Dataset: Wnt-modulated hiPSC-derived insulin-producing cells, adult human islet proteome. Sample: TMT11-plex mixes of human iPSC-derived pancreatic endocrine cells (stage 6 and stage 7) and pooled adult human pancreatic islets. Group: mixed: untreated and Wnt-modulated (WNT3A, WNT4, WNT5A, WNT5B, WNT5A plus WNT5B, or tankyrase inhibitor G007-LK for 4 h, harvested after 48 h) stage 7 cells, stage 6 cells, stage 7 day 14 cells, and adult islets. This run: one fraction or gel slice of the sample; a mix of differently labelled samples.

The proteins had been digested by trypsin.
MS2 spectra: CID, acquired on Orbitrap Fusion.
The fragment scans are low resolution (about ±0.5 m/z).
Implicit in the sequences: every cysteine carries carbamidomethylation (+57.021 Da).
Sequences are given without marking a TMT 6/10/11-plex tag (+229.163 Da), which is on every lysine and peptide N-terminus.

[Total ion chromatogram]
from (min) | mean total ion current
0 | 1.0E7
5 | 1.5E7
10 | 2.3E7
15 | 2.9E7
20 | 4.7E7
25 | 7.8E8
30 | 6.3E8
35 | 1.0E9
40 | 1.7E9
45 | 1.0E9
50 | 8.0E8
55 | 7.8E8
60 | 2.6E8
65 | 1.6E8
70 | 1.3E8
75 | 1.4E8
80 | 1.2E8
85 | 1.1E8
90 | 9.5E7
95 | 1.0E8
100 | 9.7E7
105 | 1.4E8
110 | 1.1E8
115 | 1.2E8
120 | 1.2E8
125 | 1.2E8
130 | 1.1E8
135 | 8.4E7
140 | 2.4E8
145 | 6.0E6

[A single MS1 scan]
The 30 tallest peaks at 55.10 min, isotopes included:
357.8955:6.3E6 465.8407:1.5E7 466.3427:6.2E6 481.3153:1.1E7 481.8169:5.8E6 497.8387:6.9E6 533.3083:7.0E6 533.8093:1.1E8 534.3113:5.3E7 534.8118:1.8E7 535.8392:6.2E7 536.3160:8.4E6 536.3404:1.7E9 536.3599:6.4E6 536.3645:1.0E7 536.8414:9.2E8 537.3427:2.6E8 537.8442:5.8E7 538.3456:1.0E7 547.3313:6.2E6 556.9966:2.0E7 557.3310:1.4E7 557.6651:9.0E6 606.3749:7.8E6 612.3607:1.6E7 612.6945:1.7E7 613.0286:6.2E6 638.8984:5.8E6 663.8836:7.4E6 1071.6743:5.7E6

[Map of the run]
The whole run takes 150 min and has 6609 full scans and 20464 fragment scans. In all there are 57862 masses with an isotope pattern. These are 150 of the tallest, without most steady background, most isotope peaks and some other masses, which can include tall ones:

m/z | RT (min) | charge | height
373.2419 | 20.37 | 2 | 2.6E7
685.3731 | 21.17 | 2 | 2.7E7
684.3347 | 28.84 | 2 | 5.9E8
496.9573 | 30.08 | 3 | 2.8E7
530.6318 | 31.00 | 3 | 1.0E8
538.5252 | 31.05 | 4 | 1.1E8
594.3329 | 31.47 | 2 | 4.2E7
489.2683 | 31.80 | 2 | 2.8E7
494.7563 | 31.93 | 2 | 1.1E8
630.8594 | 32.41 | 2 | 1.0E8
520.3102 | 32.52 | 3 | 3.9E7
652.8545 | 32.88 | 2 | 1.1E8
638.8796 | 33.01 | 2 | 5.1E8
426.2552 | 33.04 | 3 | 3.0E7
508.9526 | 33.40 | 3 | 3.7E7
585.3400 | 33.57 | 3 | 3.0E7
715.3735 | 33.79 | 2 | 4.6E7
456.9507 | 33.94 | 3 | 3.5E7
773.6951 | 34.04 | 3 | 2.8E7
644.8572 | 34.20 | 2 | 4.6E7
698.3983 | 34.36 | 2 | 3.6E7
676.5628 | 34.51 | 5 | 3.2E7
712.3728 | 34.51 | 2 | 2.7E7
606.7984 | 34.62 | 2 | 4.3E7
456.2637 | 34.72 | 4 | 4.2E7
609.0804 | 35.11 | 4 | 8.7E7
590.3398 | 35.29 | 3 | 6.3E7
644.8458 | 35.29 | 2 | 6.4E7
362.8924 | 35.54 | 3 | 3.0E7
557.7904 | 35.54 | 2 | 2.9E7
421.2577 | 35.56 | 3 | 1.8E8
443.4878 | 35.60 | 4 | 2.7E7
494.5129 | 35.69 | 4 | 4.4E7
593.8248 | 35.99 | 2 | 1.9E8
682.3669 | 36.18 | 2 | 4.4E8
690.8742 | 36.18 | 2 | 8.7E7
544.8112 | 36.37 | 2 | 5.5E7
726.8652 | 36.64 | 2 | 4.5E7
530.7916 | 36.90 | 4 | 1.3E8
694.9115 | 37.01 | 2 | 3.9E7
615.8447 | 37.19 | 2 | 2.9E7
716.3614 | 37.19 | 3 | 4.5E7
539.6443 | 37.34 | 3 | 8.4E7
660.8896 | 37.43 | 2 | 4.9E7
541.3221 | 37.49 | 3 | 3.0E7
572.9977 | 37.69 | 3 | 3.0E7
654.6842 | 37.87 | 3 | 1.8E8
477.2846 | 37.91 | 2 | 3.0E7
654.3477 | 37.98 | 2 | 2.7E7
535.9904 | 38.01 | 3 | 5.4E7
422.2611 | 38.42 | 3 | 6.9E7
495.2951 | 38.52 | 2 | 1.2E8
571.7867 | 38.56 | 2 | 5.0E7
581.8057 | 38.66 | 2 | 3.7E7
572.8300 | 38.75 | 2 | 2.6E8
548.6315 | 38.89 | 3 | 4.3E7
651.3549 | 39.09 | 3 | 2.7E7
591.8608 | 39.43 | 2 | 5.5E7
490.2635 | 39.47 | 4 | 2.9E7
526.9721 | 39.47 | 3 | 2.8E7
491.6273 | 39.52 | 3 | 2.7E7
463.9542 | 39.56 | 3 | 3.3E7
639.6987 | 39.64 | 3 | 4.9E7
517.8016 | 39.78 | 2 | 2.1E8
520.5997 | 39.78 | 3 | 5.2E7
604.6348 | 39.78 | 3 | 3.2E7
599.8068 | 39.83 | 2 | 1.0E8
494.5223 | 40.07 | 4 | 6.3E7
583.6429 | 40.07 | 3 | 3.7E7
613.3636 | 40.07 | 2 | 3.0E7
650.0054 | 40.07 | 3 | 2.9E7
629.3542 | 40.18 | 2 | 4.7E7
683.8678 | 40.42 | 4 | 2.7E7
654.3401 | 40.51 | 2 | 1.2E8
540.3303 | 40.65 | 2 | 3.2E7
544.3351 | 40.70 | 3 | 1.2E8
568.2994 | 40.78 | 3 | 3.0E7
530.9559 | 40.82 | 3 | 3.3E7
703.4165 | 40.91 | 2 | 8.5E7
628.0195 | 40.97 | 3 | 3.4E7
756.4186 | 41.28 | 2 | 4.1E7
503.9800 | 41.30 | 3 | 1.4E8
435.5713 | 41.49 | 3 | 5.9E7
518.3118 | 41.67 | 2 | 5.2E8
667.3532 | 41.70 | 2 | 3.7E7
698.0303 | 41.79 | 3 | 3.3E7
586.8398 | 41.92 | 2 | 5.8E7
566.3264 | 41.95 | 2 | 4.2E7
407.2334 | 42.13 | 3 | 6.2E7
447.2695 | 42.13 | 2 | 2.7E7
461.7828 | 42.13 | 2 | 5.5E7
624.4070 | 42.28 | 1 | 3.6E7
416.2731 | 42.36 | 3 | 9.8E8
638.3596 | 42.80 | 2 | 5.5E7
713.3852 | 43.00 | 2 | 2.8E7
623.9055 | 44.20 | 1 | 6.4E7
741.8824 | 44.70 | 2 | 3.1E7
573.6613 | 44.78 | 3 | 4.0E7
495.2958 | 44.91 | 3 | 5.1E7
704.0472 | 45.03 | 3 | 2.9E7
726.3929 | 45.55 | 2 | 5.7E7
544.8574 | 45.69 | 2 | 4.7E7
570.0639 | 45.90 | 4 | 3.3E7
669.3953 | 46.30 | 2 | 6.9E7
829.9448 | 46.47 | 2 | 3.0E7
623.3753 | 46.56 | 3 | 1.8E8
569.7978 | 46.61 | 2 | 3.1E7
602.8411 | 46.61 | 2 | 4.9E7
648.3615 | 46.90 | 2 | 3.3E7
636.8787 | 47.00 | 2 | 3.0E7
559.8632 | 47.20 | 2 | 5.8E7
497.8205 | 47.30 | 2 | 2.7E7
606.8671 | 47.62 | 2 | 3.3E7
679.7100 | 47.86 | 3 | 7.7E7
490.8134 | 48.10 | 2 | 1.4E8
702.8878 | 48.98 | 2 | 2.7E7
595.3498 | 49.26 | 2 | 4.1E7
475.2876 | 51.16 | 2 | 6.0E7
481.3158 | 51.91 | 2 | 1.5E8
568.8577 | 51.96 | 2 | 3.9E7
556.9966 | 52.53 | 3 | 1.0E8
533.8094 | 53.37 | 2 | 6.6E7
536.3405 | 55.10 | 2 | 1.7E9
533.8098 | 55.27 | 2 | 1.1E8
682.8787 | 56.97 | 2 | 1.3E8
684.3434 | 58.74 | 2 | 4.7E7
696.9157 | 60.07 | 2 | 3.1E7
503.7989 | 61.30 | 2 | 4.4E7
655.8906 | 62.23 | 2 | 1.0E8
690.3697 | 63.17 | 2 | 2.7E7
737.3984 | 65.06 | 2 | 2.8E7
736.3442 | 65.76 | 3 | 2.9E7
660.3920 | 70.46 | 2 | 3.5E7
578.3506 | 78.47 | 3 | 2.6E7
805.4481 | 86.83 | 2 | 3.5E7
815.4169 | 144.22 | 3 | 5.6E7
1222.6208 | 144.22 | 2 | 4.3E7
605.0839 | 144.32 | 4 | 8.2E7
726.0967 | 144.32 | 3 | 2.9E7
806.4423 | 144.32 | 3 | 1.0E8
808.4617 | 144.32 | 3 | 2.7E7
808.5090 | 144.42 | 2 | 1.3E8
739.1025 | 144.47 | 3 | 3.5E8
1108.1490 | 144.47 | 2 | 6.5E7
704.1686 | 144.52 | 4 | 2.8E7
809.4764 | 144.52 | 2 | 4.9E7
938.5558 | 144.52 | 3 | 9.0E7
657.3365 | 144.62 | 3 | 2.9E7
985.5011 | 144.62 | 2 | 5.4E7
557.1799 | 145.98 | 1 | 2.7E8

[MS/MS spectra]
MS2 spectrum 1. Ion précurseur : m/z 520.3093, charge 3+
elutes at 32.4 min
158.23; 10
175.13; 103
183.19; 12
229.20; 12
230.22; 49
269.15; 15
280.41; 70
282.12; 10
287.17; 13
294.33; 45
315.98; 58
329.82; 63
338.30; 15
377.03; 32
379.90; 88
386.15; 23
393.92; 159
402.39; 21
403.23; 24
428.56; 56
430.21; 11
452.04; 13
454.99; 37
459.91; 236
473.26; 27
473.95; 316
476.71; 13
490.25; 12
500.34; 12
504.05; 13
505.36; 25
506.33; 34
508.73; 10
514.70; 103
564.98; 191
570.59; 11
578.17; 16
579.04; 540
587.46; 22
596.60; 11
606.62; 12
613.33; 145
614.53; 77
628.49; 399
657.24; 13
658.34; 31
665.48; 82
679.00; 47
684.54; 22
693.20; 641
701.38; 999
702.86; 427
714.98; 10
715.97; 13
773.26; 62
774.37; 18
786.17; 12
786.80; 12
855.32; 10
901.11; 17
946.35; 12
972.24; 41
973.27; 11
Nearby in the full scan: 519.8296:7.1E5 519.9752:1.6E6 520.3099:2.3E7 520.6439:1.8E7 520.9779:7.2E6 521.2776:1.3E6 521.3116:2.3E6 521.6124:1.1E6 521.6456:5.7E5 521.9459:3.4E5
Peptide matches:
1) KAQCPIVER (confidence 0.99)
Identified fragments:
- y1, 175.13
- b1++, 294.33
- b2++, 329.82
- y3-NH3, 386.15
- b3++, 393.92
- y3, 403.23
- b4++, 473.95
- b6++, 579.04
- b1, 587.46
- y5, 613.33
- y5 13C, 614.53
- b7++, 628.49
- b2, 658.34
- b8++, 693.20
- y6, 773.26
- y6 13C, 774.37
- y8, 972.24
- y8 13C, 973.27

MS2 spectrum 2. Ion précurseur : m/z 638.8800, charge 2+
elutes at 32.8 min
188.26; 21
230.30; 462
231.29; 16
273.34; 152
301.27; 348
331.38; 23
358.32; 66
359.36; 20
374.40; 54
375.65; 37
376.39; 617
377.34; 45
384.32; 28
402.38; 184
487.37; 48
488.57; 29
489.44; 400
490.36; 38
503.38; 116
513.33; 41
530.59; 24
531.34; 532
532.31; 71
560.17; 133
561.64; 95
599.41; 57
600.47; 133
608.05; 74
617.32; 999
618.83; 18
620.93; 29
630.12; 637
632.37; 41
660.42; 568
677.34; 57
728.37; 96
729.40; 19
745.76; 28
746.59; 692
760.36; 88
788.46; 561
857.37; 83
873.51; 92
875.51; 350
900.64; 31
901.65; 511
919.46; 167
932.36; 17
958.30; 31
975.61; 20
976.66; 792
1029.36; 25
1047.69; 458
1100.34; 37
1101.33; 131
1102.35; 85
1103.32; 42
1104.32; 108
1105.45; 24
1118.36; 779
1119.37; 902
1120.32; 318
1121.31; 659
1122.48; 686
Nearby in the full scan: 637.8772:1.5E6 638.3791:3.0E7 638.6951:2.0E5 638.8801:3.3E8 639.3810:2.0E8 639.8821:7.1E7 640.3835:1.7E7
Peptide matches:
1) ATEEQLK (confidence 0.99)
Identified fragments:
- a1, 273.34
- b1, 301.27
- y1-H2O, 358.32
- a2, 374.40
- y1, 376.39
- y1 13C, 377.34
- b2-H2O, 384.32
- b2, 402.38
- y2, 489.44
- y2 13C, 490.36
- a3, 503.38
- b3-H2O, 513.33
- b3, 531.34
- b3 13C, 532.31
- y3-H2O, 599.41
- y3-NH3, 600.47
- y3, 617.32
- parent-H2O++, 630.12
- a4, 632.37
- b4, 660.42
- y4, 746.59
- b5, 788.46
- a6, 873.51
- y5, 875.51
- b6, 901.65
- y6, 976.66

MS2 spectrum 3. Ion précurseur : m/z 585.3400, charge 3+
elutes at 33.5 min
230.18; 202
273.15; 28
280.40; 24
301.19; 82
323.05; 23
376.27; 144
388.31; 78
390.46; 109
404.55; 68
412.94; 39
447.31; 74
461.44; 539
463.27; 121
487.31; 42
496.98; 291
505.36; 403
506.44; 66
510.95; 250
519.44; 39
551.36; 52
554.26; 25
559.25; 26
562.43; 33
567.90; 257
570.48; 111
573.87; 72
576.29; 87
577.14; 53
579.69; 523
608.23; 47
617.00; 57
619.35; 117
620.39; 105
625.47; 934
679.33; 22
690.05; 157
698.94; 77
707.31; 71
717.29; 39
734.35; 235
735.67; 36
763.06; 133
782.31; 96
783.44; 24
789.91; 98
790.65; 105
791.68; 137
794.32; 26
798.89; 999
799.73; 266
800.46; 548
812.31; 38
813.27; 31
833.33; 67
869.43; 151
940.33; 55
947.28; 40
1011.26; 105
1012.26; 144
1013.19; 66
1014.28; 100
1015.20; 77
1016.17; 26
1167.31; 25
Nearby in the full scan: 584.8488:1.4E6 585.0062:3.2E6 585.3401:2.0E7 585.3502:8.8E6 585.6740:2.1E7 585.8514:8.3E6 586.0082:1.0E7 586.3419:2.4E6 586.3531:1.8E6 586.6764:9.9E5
Peptide matches:
1) KGYNVNDEK (confidence 0.99)
Identified fragments:
- y1, 376.27
- b4++, 461.44
- y2-H2O, 487.31
- y2, 505.36
- y2 13C, 506.44
- b5++, 510.95
- b6++, 567.90
- parent-H2O+++, 579.69
- b7++, 625.47
- b8++, 690.05
- y4, 734.35
- y5, 833.33

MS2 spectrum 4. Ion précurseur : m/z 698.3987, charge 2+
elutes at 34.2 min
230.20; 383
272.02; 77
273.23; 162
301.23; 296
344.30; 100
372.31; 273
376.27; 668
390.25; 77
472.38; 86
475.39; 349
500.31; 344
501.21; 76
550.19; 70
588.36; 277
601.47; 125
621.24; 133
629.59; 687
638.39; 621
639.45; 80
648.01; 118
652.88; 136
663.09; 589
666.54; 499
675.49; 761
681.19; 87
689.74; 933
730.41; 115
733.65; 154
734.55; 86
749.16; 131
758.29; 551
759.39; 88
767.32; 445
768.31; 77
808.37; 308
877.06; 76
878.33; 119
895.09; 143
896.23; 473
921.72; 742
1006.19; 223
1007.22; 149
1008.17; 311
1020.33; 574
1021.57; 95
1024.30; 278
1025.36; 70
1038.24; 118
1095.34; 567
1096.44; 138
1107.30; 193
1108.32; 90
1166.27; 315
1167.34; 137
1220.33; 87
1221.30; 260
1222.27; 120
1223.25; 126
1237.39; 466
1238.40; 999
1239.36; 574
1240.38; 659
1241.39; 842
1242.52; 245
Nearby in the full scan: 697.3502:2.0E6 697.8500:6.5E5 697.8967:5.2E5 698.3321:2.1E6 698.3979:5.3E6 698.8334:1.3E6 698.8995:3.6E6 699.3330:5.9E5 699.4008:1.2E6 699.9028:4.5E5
Peptide matches:
1) AAQEEYVK (confidence 0.99)
Identified fragments:
- a1, 273.23
- b1, 301.23
- a2, 344.30
- b2, 372.31
- y1, 376.27
- a3, 472.38
- y2, 475.39
- b3, 500.31
- b3 13C, 501.21
- y3, 638.39
- y3 13C, 639.45
- parent-H2O++, 689.74
- a5, 730.41
- b5, 758.29
- b5 13C, 759.39
- y4, 767.32
- y4 13C, 768.31
- y5, 896.23
- b7, 1020.33
- y6, 1024.30
- y6 13C, 1025.36
- y7, 1095.34
- y7 13C, 1096.44

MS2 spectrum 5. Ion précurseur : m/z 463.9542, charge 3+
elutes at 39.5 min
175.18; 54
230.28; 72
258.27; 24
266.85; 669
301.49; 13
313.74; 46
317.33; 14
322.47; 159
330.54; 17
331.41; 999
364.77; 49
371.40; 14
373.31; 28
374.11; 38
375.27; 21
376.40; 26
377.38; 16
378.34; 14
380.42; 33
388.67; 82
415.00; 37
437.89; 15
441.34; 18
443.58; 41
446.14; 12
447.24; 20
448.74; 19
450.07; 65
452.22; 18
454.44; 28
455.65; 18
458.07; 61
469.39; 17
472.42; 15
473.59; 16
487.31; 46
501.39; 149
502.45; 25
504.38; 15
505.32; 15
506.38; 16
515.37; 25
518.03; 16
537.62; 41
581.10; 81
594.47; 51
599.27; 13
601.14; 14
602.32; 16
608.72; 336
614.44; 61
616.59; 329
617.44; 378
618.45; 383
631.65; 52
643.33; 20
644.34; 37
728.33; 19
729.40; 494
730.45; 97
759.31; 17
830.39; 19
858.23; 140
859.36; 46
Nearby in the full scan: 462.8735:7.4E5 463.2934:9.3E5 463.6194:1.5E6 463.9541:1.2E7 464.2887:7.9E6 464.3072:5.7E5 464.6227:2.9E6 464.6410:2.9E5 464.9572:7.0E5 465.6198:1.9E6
Peptide matches:
1) SALLDEKR (confidence 0.99)
Identified fragments:
- y1, 175.18
- y2++, 266.85
- y3-H2O++, 322.47
- y3++, 331.41
- y4++, 388.67
- b3, 501.39
- b3 13C, 502.45
- y2-NH3, 515.37
- y7++, 537.62
- b7++, 608.72
- b4, 614.44
- b5, 729.40
- b5 13C, 730.45

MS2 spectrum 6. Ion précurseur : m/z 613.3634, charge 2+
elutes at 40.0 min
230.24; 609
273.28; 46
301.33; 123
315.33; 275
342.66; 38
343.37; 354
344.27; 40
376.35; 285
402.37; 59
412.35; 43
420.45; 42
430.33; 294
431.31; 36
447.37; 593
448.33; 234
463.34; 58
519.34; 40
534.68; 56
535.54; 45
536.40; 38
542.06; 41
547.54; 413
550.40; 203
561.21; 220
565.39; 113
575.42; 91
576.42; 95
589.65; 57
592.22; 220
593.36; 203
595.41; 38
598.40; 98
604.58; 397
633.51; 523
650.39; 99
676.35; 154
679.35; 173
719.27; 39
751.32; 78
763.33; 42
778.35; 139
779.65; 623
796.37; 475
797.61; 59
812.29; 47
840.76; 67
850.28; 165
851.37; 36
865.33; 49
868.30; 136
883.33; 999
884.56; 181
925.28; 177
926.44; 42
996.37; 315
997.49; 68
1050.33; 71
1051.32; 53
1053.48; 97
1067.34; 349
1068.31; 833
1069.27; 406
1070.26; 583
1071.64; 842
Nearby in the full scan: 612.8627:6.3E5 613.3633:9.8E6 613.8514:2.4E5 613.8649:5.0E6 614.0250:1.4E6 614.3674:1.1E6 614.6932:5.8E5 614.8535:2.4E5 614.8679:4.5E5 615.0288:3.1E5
Peptide matches:
1) LSYGEAK (confidence 0.99)
Identified fragments:
- a1, 315.33
- b1, 343.37
- y1, 376.35
- a2, 402.37
- b2-H2O, 412.35
- b2, 430.33
- b2 13C, 431.31
- y2, 447.37
- y2 13C, 448.33
- a3, 565.39
- b3-H2O, 575.42
- y3, 576.42
- parent-H2O++, 604.58
- y4, 633.51
- b4, 650.39
- b5, 779.65
- y5, 796.37
- b6, 850.28
- b6 13C, 851.37
- y6, 883.33

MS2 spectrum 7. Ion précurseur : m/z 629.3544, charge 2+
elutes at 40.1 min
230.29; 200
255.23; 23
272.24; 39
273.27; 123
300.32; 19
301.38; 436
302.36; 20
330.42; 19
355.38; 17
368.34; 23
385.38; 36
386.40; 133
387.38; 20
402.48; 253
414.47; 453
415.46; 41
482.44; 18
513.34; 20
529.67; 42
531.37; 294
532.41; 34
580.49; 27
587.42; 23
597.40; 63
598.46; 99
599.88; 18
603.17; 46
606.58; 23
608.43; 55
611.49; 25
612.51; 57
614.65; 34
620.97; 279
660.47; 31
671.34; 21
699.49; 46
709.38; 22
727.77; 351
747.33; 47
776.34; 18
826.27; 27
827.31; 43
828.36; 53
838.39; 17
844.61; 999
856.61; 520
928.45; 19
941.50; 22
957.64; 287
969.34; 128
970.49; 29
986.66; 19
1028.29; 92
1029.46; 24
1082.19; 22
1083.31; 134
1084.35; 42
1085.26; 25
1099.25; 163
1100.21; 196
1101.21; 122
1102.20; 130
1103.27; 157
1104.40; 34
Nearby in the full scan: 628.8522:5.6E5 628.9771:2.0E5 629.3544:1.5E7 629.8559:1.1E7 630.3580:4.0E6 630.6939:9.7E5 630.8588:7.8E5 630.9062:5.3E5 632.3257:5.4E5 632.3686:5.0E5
Peptide matches:
1) ALPSEELNR (confidence 0.99)
Identified fragments:
- y2-NH3, 272.24
- a1, 273.27
- b1, 301.38
- y3-NH3, 385.38
- a2, 386.40
- y3, 402.48
- b2, 414.47
- b2 13C, 415.46
- y4, 531.37
- y4 13C, 532.41
- b4-H2O, 580.49
- b4, 598.46
- y5, 660.47
- b5, 727.77
- y7, 844.61
- b6, 856.61
- y8, 957.64

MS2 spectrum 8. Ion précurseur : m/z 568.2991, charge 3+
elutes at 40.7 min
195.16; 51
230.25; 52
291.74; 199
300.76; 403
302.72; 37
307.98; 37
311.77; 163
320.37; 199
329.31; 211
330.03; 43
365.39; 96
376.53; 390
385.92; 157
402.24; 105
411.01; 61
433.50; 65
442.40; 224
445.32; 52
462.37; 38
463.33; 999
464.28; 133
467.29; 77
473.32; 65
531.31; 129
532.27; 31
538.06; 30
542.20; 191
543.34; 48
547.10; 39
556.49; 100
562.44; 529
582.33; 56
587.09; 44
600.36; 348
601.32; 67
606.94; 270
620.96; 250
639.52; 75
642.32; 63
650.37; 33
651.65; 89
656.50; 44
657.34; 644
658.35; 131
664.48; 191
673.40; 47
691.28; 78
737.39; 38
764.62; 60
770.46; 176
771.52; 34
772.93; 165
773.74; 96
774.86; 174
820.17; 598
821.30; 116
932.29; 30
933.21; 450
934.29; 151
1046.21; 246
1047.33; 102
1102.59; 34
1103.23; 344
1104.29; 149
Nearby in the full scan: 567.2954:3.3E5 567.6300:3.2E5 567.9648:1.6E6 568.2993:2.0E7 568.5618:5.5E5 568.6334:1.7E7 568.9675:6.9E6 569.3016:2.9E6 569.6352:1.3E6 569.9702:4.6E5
Peptide matches:
1) GDECELLGHSK (confidence 0.99)
Identified fragments:
- y3++, 300.76
- y4++, 329.31
- y1, 376.53
- y5++, 385.92
- b2, 402.24
- y6++, 442.40
- y2-H2O, 445.32
- y2, 463.33
- y2 13C, 464.28
- b3, 531.31
- b3 13C, 532.27
- parent-H2O+++, 562.44
- y3-H2O, 582.33
- y8++, 587.09
- y3, 600.36
- y3 13C, 601.32
- b9++, 620.96
- y9-H2O++, 642.32
- y9++, 651.65
- y4, 657.34
- y4 13C, 658.35
- b10++, 664.48
- b4, 691.28
- y5, 770.46
- y5 13C, 771.52
- b5, 820.17
- b5 13C, 821.30
- b6, 933.21
- b6 13C, 934.29
- b7, 1046.21
- b7 13C, 1047.33

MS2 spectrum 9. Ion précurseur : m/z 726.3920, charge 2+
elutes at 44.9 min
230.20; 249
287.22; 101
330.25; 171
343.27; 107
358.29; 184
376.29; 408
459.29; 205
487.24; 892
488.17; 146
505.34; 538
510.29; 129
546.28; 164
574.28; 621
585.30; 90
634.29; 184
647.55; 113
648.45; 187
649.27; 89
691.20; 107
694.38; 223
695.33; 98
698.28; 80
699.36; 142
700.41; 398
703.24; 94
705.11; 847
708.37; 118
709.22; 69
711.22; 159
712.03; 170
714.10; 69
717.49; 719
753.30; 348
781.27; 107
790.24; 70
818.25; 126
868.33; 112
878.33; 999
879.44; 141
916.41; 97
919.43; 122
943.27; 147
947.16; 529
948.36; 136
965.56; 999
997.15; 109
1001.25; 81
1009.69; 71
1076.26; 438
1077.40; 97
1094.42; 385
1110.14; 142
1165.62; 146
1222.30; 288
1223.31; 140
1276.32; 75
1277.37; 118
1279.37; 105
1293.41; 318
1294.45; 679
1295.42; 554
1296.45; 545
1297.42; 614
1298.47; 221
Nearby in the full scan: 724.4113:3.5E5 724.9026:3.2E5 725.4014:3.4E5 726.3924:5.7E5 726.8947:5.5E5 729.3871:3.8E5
Peptide matches:
1) GAESPFEEK (confidence 0.99)
Identified fragments:
- b1, 287.22
- a2, 330.25
- b2 or y1-H2O, 358.29
- y1, 376.29
- a3, 459.29
- b3, 487.24
- b3 13C, 488.17
- y2, 505.34
- a4, 546.28
- b4, 574.28
- y3, 634.29
- parent-H2O++, 717.49
- y4, 781.27
- a6, 790.24
- b6, 818.25
- y5, 878.33
- y5 13C, 879.44
- y6, 965.56
- b8, 1076.26
- b8 13C, 1077.40
- y7, 1094.42
- y8, 1165.62

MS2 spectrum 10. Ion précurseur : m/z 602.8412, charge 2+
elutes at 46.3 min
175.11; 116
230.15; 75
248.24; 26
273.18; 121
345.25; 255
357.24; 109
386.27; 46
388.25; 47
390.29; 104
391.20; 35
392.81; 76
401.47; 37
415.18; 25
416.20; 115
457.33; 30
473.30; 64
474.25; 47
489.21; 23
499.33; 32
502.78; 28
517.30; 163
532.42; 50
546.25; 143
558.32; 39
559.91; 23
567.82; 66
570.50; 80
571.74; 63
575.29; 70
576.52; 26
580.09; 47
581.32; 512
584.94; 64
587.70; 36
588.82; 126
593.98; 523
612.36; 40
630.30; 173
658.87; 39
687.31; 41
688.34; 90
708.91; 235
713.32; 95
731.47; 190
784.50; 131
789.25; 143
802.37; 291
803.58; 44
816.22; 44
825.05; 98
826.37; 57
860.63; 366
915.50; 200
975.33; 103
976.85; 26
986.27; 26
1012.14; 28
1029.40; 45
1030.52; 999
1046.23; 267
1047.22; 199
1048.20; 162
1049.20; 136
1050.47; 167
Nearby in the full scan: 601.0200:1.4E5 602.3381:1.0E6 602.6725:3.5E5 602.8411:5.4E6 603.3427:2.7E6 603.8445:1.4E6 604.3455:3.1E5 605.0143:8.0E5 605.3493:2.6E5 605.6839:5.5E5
Peptide matches:
1) DATLTALDR (confidence 0.99)
Identified fragments:
- y1, 175.11
- y2-NH3, 273.18
- b1, 345.25
- a2, 388.25
- b2, 416.20
- a3, 489.21
- b3-H2O, 499.33
- b3, 517.30
- y5-NH3, 558.32
- y5, 575.29
- parent-H2O++, 593.98
- b4-H2O, 612.36
- b4, 630.30
- y6, 688.34
- b5-H2O, 713.32
- b5, 731.47
- b6-H2O, 784.50
- b6, 802.37
- y8, 860.63
- b7, 915.50
- b8, 1030.52

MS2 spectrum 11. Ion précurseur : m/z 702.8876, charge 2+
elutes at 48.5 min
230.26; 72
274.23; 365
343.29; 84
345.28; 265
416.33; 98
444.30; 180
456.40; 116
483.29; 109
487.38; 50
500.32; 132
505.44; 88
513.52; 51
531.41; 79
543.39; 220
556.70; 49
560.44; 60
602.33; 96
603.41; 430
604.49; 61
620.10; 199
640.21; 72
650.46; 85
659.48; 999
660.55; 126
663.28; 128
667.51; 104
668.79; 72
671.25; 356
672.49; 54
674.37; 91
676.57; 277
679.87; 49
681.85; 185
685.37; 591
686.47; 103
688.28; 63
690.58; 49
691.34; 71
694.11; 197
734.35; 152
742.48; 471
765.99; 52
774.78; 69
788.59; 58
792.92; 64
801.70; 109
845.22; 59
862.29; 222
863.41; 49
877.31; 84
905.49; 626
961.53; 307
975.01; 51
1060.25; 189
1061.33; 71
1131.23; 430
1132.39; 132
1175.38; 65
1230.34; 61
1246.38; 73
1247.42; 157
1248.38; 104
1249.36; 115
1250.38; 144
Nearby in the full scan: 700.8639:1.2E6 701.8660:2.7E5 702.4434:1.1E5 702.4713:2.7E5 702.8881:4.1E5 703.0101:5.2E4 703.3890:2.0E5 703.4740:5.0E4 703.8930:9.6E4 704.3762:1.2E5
Peptide matches:
1) DVVQAYPEVR (confidence 0.99)
Identified fragments:
- y2, 274.23
- b1, 345.28
- a2, 416.33
- b2, 444.30
- y4-NH3, 483.29
- y4, 500.32
- b3, 543.39
- y5, 663.28
- b4, 671.25
- parent-H2O++, 694.11
- y6, 734.35
- b5, 742.48
- b6, 905.49
- y8, 961.53

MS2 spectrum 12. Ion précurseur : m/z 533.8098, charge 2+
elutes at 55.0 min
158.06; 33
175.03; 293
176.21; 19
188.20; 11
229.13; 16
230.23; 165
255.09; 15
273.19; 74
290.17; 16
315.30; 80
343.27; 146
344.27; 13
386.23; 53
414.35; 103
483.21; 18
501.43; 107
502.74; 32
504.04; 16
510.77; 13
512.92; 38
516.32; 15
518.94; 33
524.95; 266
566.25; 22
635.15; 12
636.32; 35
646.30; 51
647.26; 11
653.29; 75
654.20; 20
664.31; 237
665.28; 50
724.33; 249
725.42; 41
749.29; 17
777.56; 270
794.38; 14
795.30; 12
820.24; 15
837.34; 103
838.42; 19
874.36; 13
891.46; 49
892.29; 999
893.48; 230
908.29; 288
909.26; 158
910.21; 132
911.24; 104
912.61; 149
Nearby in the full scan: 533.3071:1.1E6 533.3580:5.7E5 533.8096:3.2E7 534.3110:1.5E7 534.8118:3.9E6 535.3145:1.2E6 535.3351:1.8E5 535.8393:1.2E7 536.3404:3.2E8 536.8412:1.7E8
Peptide matches:
1) LASYLDR (confidence 0.99)
Identified fragments:
- y1-NH3, 158.06
- y1, 175.03
- y2-NH3, 273.19
- a1, 315.30
- b1, 343.27
- b2, 414.35
- b3, 501.43
- parent-H2O++, 524.95
- y4, 566.25
- b4-H2O, 646.30
- b4-H2O 13C, 647.26
- y5, 653.29
- y5 13C, 654.20
- b4, 664.31
- b4 13C, 665.28
- y6, 724.33
- y6 13C, 725.42
- b5, 777.56
- b6, 892.29
- b6 13C, 893.48

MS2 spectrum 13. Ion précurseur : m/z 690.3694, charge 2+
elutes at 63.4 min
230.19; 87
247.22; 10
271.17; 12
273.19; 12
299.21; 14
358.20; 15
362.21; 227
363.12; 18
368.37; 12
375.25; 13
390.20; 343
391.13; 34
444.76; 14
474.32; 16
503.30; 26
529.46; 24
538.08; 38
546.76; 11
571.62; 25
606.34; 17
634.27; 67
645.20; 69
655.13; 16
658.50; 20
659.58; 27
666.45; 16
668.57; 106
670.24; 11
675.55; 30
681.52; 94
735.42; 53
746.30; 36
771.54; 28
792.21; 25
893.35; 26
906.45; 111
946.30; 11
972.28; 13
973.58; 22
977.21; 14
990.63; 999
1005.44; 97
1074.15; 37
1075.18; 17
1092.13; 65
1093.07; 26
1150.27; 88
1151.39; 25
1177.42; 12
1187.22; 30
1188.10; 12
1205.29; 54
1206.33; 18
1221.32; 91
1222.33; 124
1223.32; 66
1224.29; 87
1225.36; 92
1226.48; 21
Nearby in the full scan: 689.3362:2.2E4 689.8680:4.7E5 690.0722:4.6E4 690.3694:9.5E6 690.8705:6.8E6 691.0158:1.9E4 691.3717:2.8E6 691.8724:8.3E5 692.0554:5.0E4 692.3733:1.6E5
Peptide matches:
1) CPFTGNVSIR (confidence 0.99)
Identified fragments:
- a1, 362.21
- b1, 390.20
- b1 13C, 391.13
- b3, 634.27
- y6, 645.20
- parent-H2O++, 681.52
- b4, 735.42
- y7, 746.30
- b5, 792.21
- y8, 893.35
- b6, 906.45
- y9-NH3, 973.58
- y9, 990.63
- b7, 1005.44

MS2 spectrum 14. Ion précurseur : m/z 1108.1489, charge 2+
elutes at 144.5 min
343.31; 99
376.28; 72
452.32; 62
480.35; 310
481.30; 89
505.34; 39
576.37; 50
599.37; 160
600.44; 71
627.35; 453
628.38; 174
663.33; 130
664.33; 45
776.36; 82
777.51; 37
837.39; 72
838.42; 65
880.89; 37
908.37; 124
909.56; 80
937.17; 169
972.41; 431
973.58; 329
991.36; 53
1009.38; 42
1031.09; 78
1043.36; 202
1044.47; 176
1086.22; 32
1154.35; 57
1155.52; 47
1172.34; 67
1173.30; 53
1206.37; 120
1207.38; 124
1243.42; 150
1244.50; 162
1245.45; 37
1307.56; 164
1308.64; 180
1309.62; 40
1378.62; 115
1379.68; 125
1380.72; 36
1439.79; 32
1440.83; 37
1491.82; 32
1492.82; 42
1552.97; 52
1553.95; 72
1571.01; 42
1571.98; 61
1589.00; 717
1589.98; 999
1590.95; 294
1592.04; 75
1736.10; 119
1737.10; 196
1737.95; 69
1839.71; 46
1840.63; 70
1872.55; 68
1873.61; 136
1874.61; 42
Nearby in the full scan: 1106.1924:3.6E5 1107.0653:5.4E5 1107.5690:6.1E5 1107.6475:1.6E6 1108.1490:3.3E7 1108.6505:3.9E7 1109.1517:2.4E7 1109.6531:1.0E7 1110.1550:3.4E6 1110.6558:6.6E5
Peptide matches:
1) IHFPLATYAPVISAEK (confidence 0.99)
Identified fragments:
- b1, 343.31
- y1, 376.28
- a2, 452.32
- b2, 480.35
- b2 13C, 481.30
- y2, 505.34
- y3, 576.37
- a3, 599.37
- b3, 627.35
- b3 13C, 628.38
- y4, 663.33
- y4 13C, 664.33
- y5, 776.36
- y5 13C, 777.51
- b5, 837.39
- b6, 908.37
- b6 13C, 909.56
- y15++, 937.17
- y7, 972.41
- y7 13C, 973.58
- b7-H2O, 991.36
- b7, 1009.38
- y8, 1043.36
- b8-H2O, 1154.35
- b8-H2O 13C, 1155.52
- b8, 1172.34
- b8 13C, 1173.30
- y9, 1206.37
- b9, 1243.42
- y10, 1307.56
- y11, 1378.62
- b11, 1439.79
- y12, 1491.82
- b12, 1552.97
- y13, 1589.00
- y14, 1736.10
- b15, 1839.71

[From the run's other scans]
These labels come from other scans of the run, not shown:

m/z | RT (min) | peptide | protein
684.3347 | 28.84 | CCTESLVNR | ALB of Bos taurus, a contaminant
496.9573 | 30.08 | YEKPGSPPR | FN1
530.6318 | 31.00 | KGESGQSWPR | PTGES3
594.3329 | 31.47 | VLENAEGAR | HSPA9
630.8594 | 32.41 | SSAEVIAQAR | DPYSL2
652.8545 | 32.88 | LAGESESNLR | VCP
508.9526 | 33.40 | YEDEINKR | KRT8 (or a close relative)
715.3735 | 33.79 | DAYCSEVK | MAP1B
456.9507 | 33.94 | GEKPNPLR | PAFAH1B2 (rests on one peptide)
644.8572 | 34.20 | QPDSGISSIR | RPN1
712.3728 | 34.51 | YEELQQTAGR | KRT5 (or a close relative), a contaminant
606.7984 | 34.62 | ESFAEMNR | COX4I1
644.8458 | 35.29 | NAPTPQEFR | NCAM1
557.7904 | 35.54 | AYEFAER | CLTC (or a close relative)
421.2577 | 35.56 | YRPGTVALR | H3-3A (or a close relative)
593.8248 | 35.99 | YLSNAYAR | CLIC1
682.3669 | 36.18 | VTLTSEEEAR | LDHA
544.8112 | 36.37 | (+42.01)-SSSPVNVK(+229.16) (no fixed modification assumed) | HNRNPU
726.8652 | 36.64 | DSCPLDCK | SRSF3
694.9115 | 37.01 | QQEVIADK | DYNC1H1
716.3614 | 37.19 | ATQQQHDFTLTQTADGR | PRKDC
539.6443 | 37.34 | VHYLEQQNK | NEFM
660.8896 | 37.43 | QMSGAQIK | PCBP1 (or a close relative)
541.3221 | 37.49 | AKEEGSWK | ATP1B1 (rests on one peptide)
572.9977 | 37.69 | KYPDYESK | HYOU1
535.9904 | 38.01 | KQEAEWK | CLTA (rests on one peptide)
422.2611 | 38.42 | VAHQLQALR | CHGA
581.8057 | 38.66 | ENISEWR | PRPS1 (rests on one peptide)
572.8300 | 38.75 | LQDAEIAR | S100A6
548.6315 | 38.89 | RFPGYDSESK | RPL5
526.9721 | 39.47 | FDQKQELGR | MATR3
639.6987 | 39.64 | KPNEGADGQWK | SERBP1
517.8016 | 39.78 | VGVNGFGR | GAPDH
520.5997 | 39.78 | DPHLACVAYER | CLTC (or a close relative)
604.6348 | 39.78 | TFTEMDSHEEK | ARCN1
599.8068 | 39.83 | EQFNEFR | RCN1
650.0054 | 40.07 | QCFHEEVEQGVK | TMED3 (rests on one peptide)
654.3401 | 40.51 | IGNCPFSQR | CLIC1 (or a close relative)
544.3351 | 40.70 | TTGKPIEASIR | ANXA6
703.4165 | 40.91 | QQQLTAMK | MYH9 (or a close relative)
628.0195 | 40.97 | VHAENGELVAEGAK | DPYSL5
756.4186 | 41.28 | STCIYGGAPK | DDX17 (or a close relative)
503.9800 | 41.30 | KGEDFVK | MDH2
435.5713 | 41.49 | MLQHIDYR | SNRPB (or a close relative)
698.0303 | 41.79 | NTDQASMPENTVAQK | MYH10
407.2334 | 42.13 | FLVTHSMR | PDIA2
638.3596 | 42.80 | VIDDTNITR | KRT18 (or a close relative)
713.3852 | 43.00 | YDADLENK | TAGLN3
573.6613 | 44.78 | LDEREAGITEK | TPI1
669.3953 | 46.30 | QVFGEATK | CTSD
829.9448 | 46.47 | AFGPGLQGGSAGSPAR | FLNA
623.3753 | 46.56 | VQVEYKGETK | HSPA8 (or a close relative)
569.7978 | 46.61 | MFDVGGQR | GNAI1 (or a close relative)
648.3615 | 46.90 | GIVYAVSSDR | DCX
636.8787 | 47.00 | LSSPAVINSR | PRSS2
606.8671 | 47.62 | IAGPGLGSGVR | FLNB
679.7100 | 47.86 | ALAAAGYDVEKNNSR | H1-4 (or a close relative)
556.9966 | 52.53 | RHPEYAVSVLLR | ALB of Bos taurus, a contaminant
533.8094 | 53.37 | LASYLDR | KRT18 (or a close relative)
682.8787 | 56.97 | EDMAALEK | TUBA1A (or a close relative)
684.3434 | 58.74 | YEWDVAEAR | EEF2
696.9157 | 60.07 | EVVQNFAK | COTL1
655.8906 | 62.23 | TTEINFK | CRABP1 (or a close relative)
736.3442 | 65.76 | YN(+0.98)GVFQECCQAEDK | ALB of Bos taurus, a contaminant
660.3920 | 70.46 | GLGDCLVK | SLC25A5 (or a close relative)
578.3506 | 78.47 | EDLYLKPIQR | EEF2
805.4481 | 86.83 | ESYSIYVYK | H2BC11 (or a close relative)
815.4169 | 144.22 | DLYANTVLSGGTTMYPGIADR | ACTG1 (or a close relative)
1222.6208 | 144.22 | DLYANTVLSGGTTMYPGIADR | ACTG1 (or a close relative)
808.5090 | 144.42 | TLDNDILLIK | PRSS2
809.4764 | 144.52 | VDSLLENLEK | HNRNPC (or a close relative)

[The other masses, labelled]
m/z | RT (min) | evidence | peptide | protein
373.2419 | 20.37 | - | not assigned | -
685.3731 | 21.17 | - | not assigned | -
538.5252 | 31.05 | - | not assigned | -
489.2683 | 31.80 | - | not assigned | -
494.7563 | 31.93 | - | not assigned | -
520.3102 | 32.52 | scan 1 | KAQCPIVER | RPS5
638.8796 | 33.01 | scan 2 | ATEEQLK | ALB of Bos taurus (or a close relative), a contaminant
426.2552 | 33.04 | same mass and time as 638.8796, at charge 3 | ATEEQLK | ALB of Bos taurus (or a close relative), a contaminant
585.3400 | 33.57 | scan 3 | KGYNVNDEK | BASP1
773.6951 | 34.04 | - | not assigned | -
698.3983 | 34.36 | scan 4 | AAQEEYVK | ALDOA
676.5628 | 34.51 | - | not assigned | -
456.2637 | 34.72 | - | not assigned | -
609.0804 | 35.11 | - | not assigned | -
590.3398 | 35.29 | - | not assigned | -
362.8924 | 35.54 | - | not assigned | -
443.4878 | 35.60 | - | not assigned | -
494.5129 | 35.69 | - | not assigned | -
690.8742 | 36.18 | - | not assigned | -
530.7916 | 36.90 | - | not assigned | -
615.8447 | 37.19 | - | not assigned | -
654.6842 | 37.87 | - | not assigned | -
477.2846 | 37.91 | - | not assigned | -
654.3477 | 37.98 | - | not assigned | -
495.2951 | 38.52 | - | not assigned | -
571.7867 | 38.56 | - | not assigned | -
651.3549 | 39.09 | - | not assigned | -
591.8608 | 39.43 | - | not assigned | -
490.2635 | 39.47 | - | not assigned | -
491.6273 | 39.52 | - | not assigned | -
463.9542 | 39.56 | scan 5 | SALLDEKR | MYH10
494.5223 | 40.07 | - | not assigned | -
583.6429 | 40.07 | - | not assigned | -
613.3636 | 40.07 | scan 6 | LSYGEAK | ADAR
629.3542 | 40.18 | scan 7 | ALPSEELNR | EIF4G1
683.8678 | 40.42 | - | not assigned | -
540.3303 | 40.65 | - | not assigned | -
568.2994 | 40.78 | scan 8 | GDECELLGHSK | TUFM
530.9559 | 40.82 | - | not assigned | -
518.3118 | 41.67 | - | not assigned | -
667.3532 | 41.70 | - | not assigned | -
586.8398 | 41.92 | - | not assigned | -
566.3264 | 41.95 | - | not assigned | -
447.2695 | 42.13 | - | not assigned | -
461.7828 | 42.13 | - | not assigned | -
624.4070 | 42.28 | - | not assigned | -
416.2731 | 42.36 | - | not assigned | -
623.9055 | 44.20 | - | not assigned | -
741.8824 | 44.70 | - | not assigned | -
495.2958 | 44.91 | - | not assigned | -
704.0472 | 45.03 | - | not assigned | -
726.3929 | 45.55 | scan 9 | GAESPFEEK | MAP1B
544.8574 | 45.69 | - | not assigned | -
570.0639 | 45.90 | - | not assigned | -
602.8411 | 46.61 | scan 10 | DATLTALDR | HADHA
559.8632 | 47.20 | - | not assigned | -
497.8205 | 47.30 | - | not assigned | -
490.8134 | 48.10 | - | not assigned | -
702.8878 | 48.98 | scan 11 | DVVQAYPEVR | DHX9
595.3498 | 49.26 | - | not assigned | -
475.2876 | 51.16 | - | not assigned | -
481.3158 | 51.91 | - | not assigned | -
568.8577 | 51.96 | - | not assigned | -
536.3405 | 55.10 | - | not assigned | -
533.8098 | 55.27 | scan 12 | LASYLDR | KRT18 (or a close relative)
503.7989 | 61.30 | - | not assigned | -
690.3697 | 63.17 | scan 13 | CPFTGNVSIR | RPS11
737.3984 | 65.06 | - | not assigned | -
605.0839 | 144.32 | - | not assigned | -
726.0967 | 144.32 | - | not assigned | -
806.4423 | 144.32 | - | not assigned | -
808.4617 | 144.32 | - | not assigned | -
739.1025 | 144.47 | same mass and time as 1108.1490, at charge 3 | IHFPLATYAPVISAEK | TUBA1A (or a close relative)
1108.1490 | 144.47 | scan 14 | IHFPLATYAPVISAEK | TUBA1A (or a close relative)
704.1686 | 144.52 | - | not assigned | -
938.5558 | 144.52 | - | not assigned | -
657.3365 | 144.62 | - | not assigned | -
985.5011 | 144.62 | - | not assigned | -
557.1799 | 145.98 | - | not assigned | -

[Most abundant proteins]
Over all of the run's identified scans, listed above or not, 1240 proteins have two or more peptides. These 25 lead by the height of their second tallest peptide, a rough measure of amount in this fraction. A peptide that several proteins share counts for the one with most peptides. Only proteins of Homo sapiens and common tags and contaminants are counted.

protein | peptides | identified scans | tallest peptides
Albumin (ALB, P02769, Bos taurus), a common contaminant | 32 | 61 | 5.9E8 5.1E8 1.0E8
Chloride intracellular channel protein 1 (CLIC1, O00299) | 3 | 4 | 1.9E8 1.2E8 3.7E6
Histone H1.4 (H1-4, P10412) (or a close relative) | 4 | 4 | 2.2E8 7.7E7 5.5E5
Tubulin alpha-1A chain (TUBA1A, Q71U36) (or a close relative) | 10 | 19 | 1.3E8 6.5E7 6.6E5
Keratin, type I cytoskeletal 18 (KRT18, P05783) | 11 | 17 | 1.1E8 5.5E7 1.7E7
Annexin A6 (ANXA6, P08133) | 3 | 3 | 1.2E8 5.2E7 4.7E5
Elongation factor 2 (EEF2, P13639) | 15 | 21 | 7.5E7 4.7E7 2.7E7
Microtubule-associated protein 1B (MAP1B, P46821) | 16 | 17 | 5.7E7 4.6E7 4.8E6
Actin, cytoplasmic 2 (ACTG1, P63261) (or a close relative) | 18 | 37 | 6.9E8 4.3E7 1.7E7
Cytoplasmic dynein 1 heavy chain 1 (DYNC1H1, Q14204) | 24 | 33 | 3.9E7 3.6E7 1.1E7
Myosin-10 (MYH10, P35580) | 10 | 12 | 3.3E7 3.3E7 1.2E7
Trypsin-2 (PRSS2, P07478) | 4 | 4 | 1.3E8 3.0E7 9.1E6
Elongation factor Tu, mitochondrial (TUFM, P49411) | 2 | 2 | 3.8E7 3.0E7
Clathrin heavy chain 1 (CLTC, Q00610) | 10 | 19 | 5.2E7 2.9E7 1.5E7
Stress-70 protein, mitochondrial (HSPA9, P38646) | 9 | 10 | 4.2E7 2.2E7 5.6E6
Filamin-A (FLNA, P21333) | 13 | 22 | 3.0E7 2.1E7 1.6E7
Translationally-controlled tumor protein (TPT1, P13693) | 3 | 9 | 2.5E7 2.1E7 7.1E6
Heat shock cognate 71 kDa protein (HSPA8, P11142) | 15 | 26 | 1.8E8 1.6E7 6.0E6
Endoplasmic reticulum chaperone BiP (HSPA5, P11021) | 10 | 16 | 1.8E7 1.6E7 7.7E6
Heterogeneous nuclear ribonucleoprotein U (HNRNPU, Q00839) | 8 | 9 | 5.5E7 1.6E7 5.3E6
Dihydropyrimidinase-related protein 5 (DPYSL5, Q9BPU6) | 3 | 4 | 3.4E7 1.6E7 3.3E6
Reticulocalbin-1 (RCN1, Q15293) | 3 | 3 | 1.0E8 1.6E7 1.1E5
Chromodomain-helicase-DNA-binding protein 4 (CHD4, Q14839) | 5 | 5 | 1.7E7 1.5E7 1.3E7
Transitional endoplasmic reticulum ATPase (VCP, P55072) | 7 | 12 | 1.1E8 1.4E7 9.0E6
Dihydropyrimidinase-related protein 2 (DPYSL2, Q16555) | 5 | 24 | 1.0E8 1.3E7 6.0E6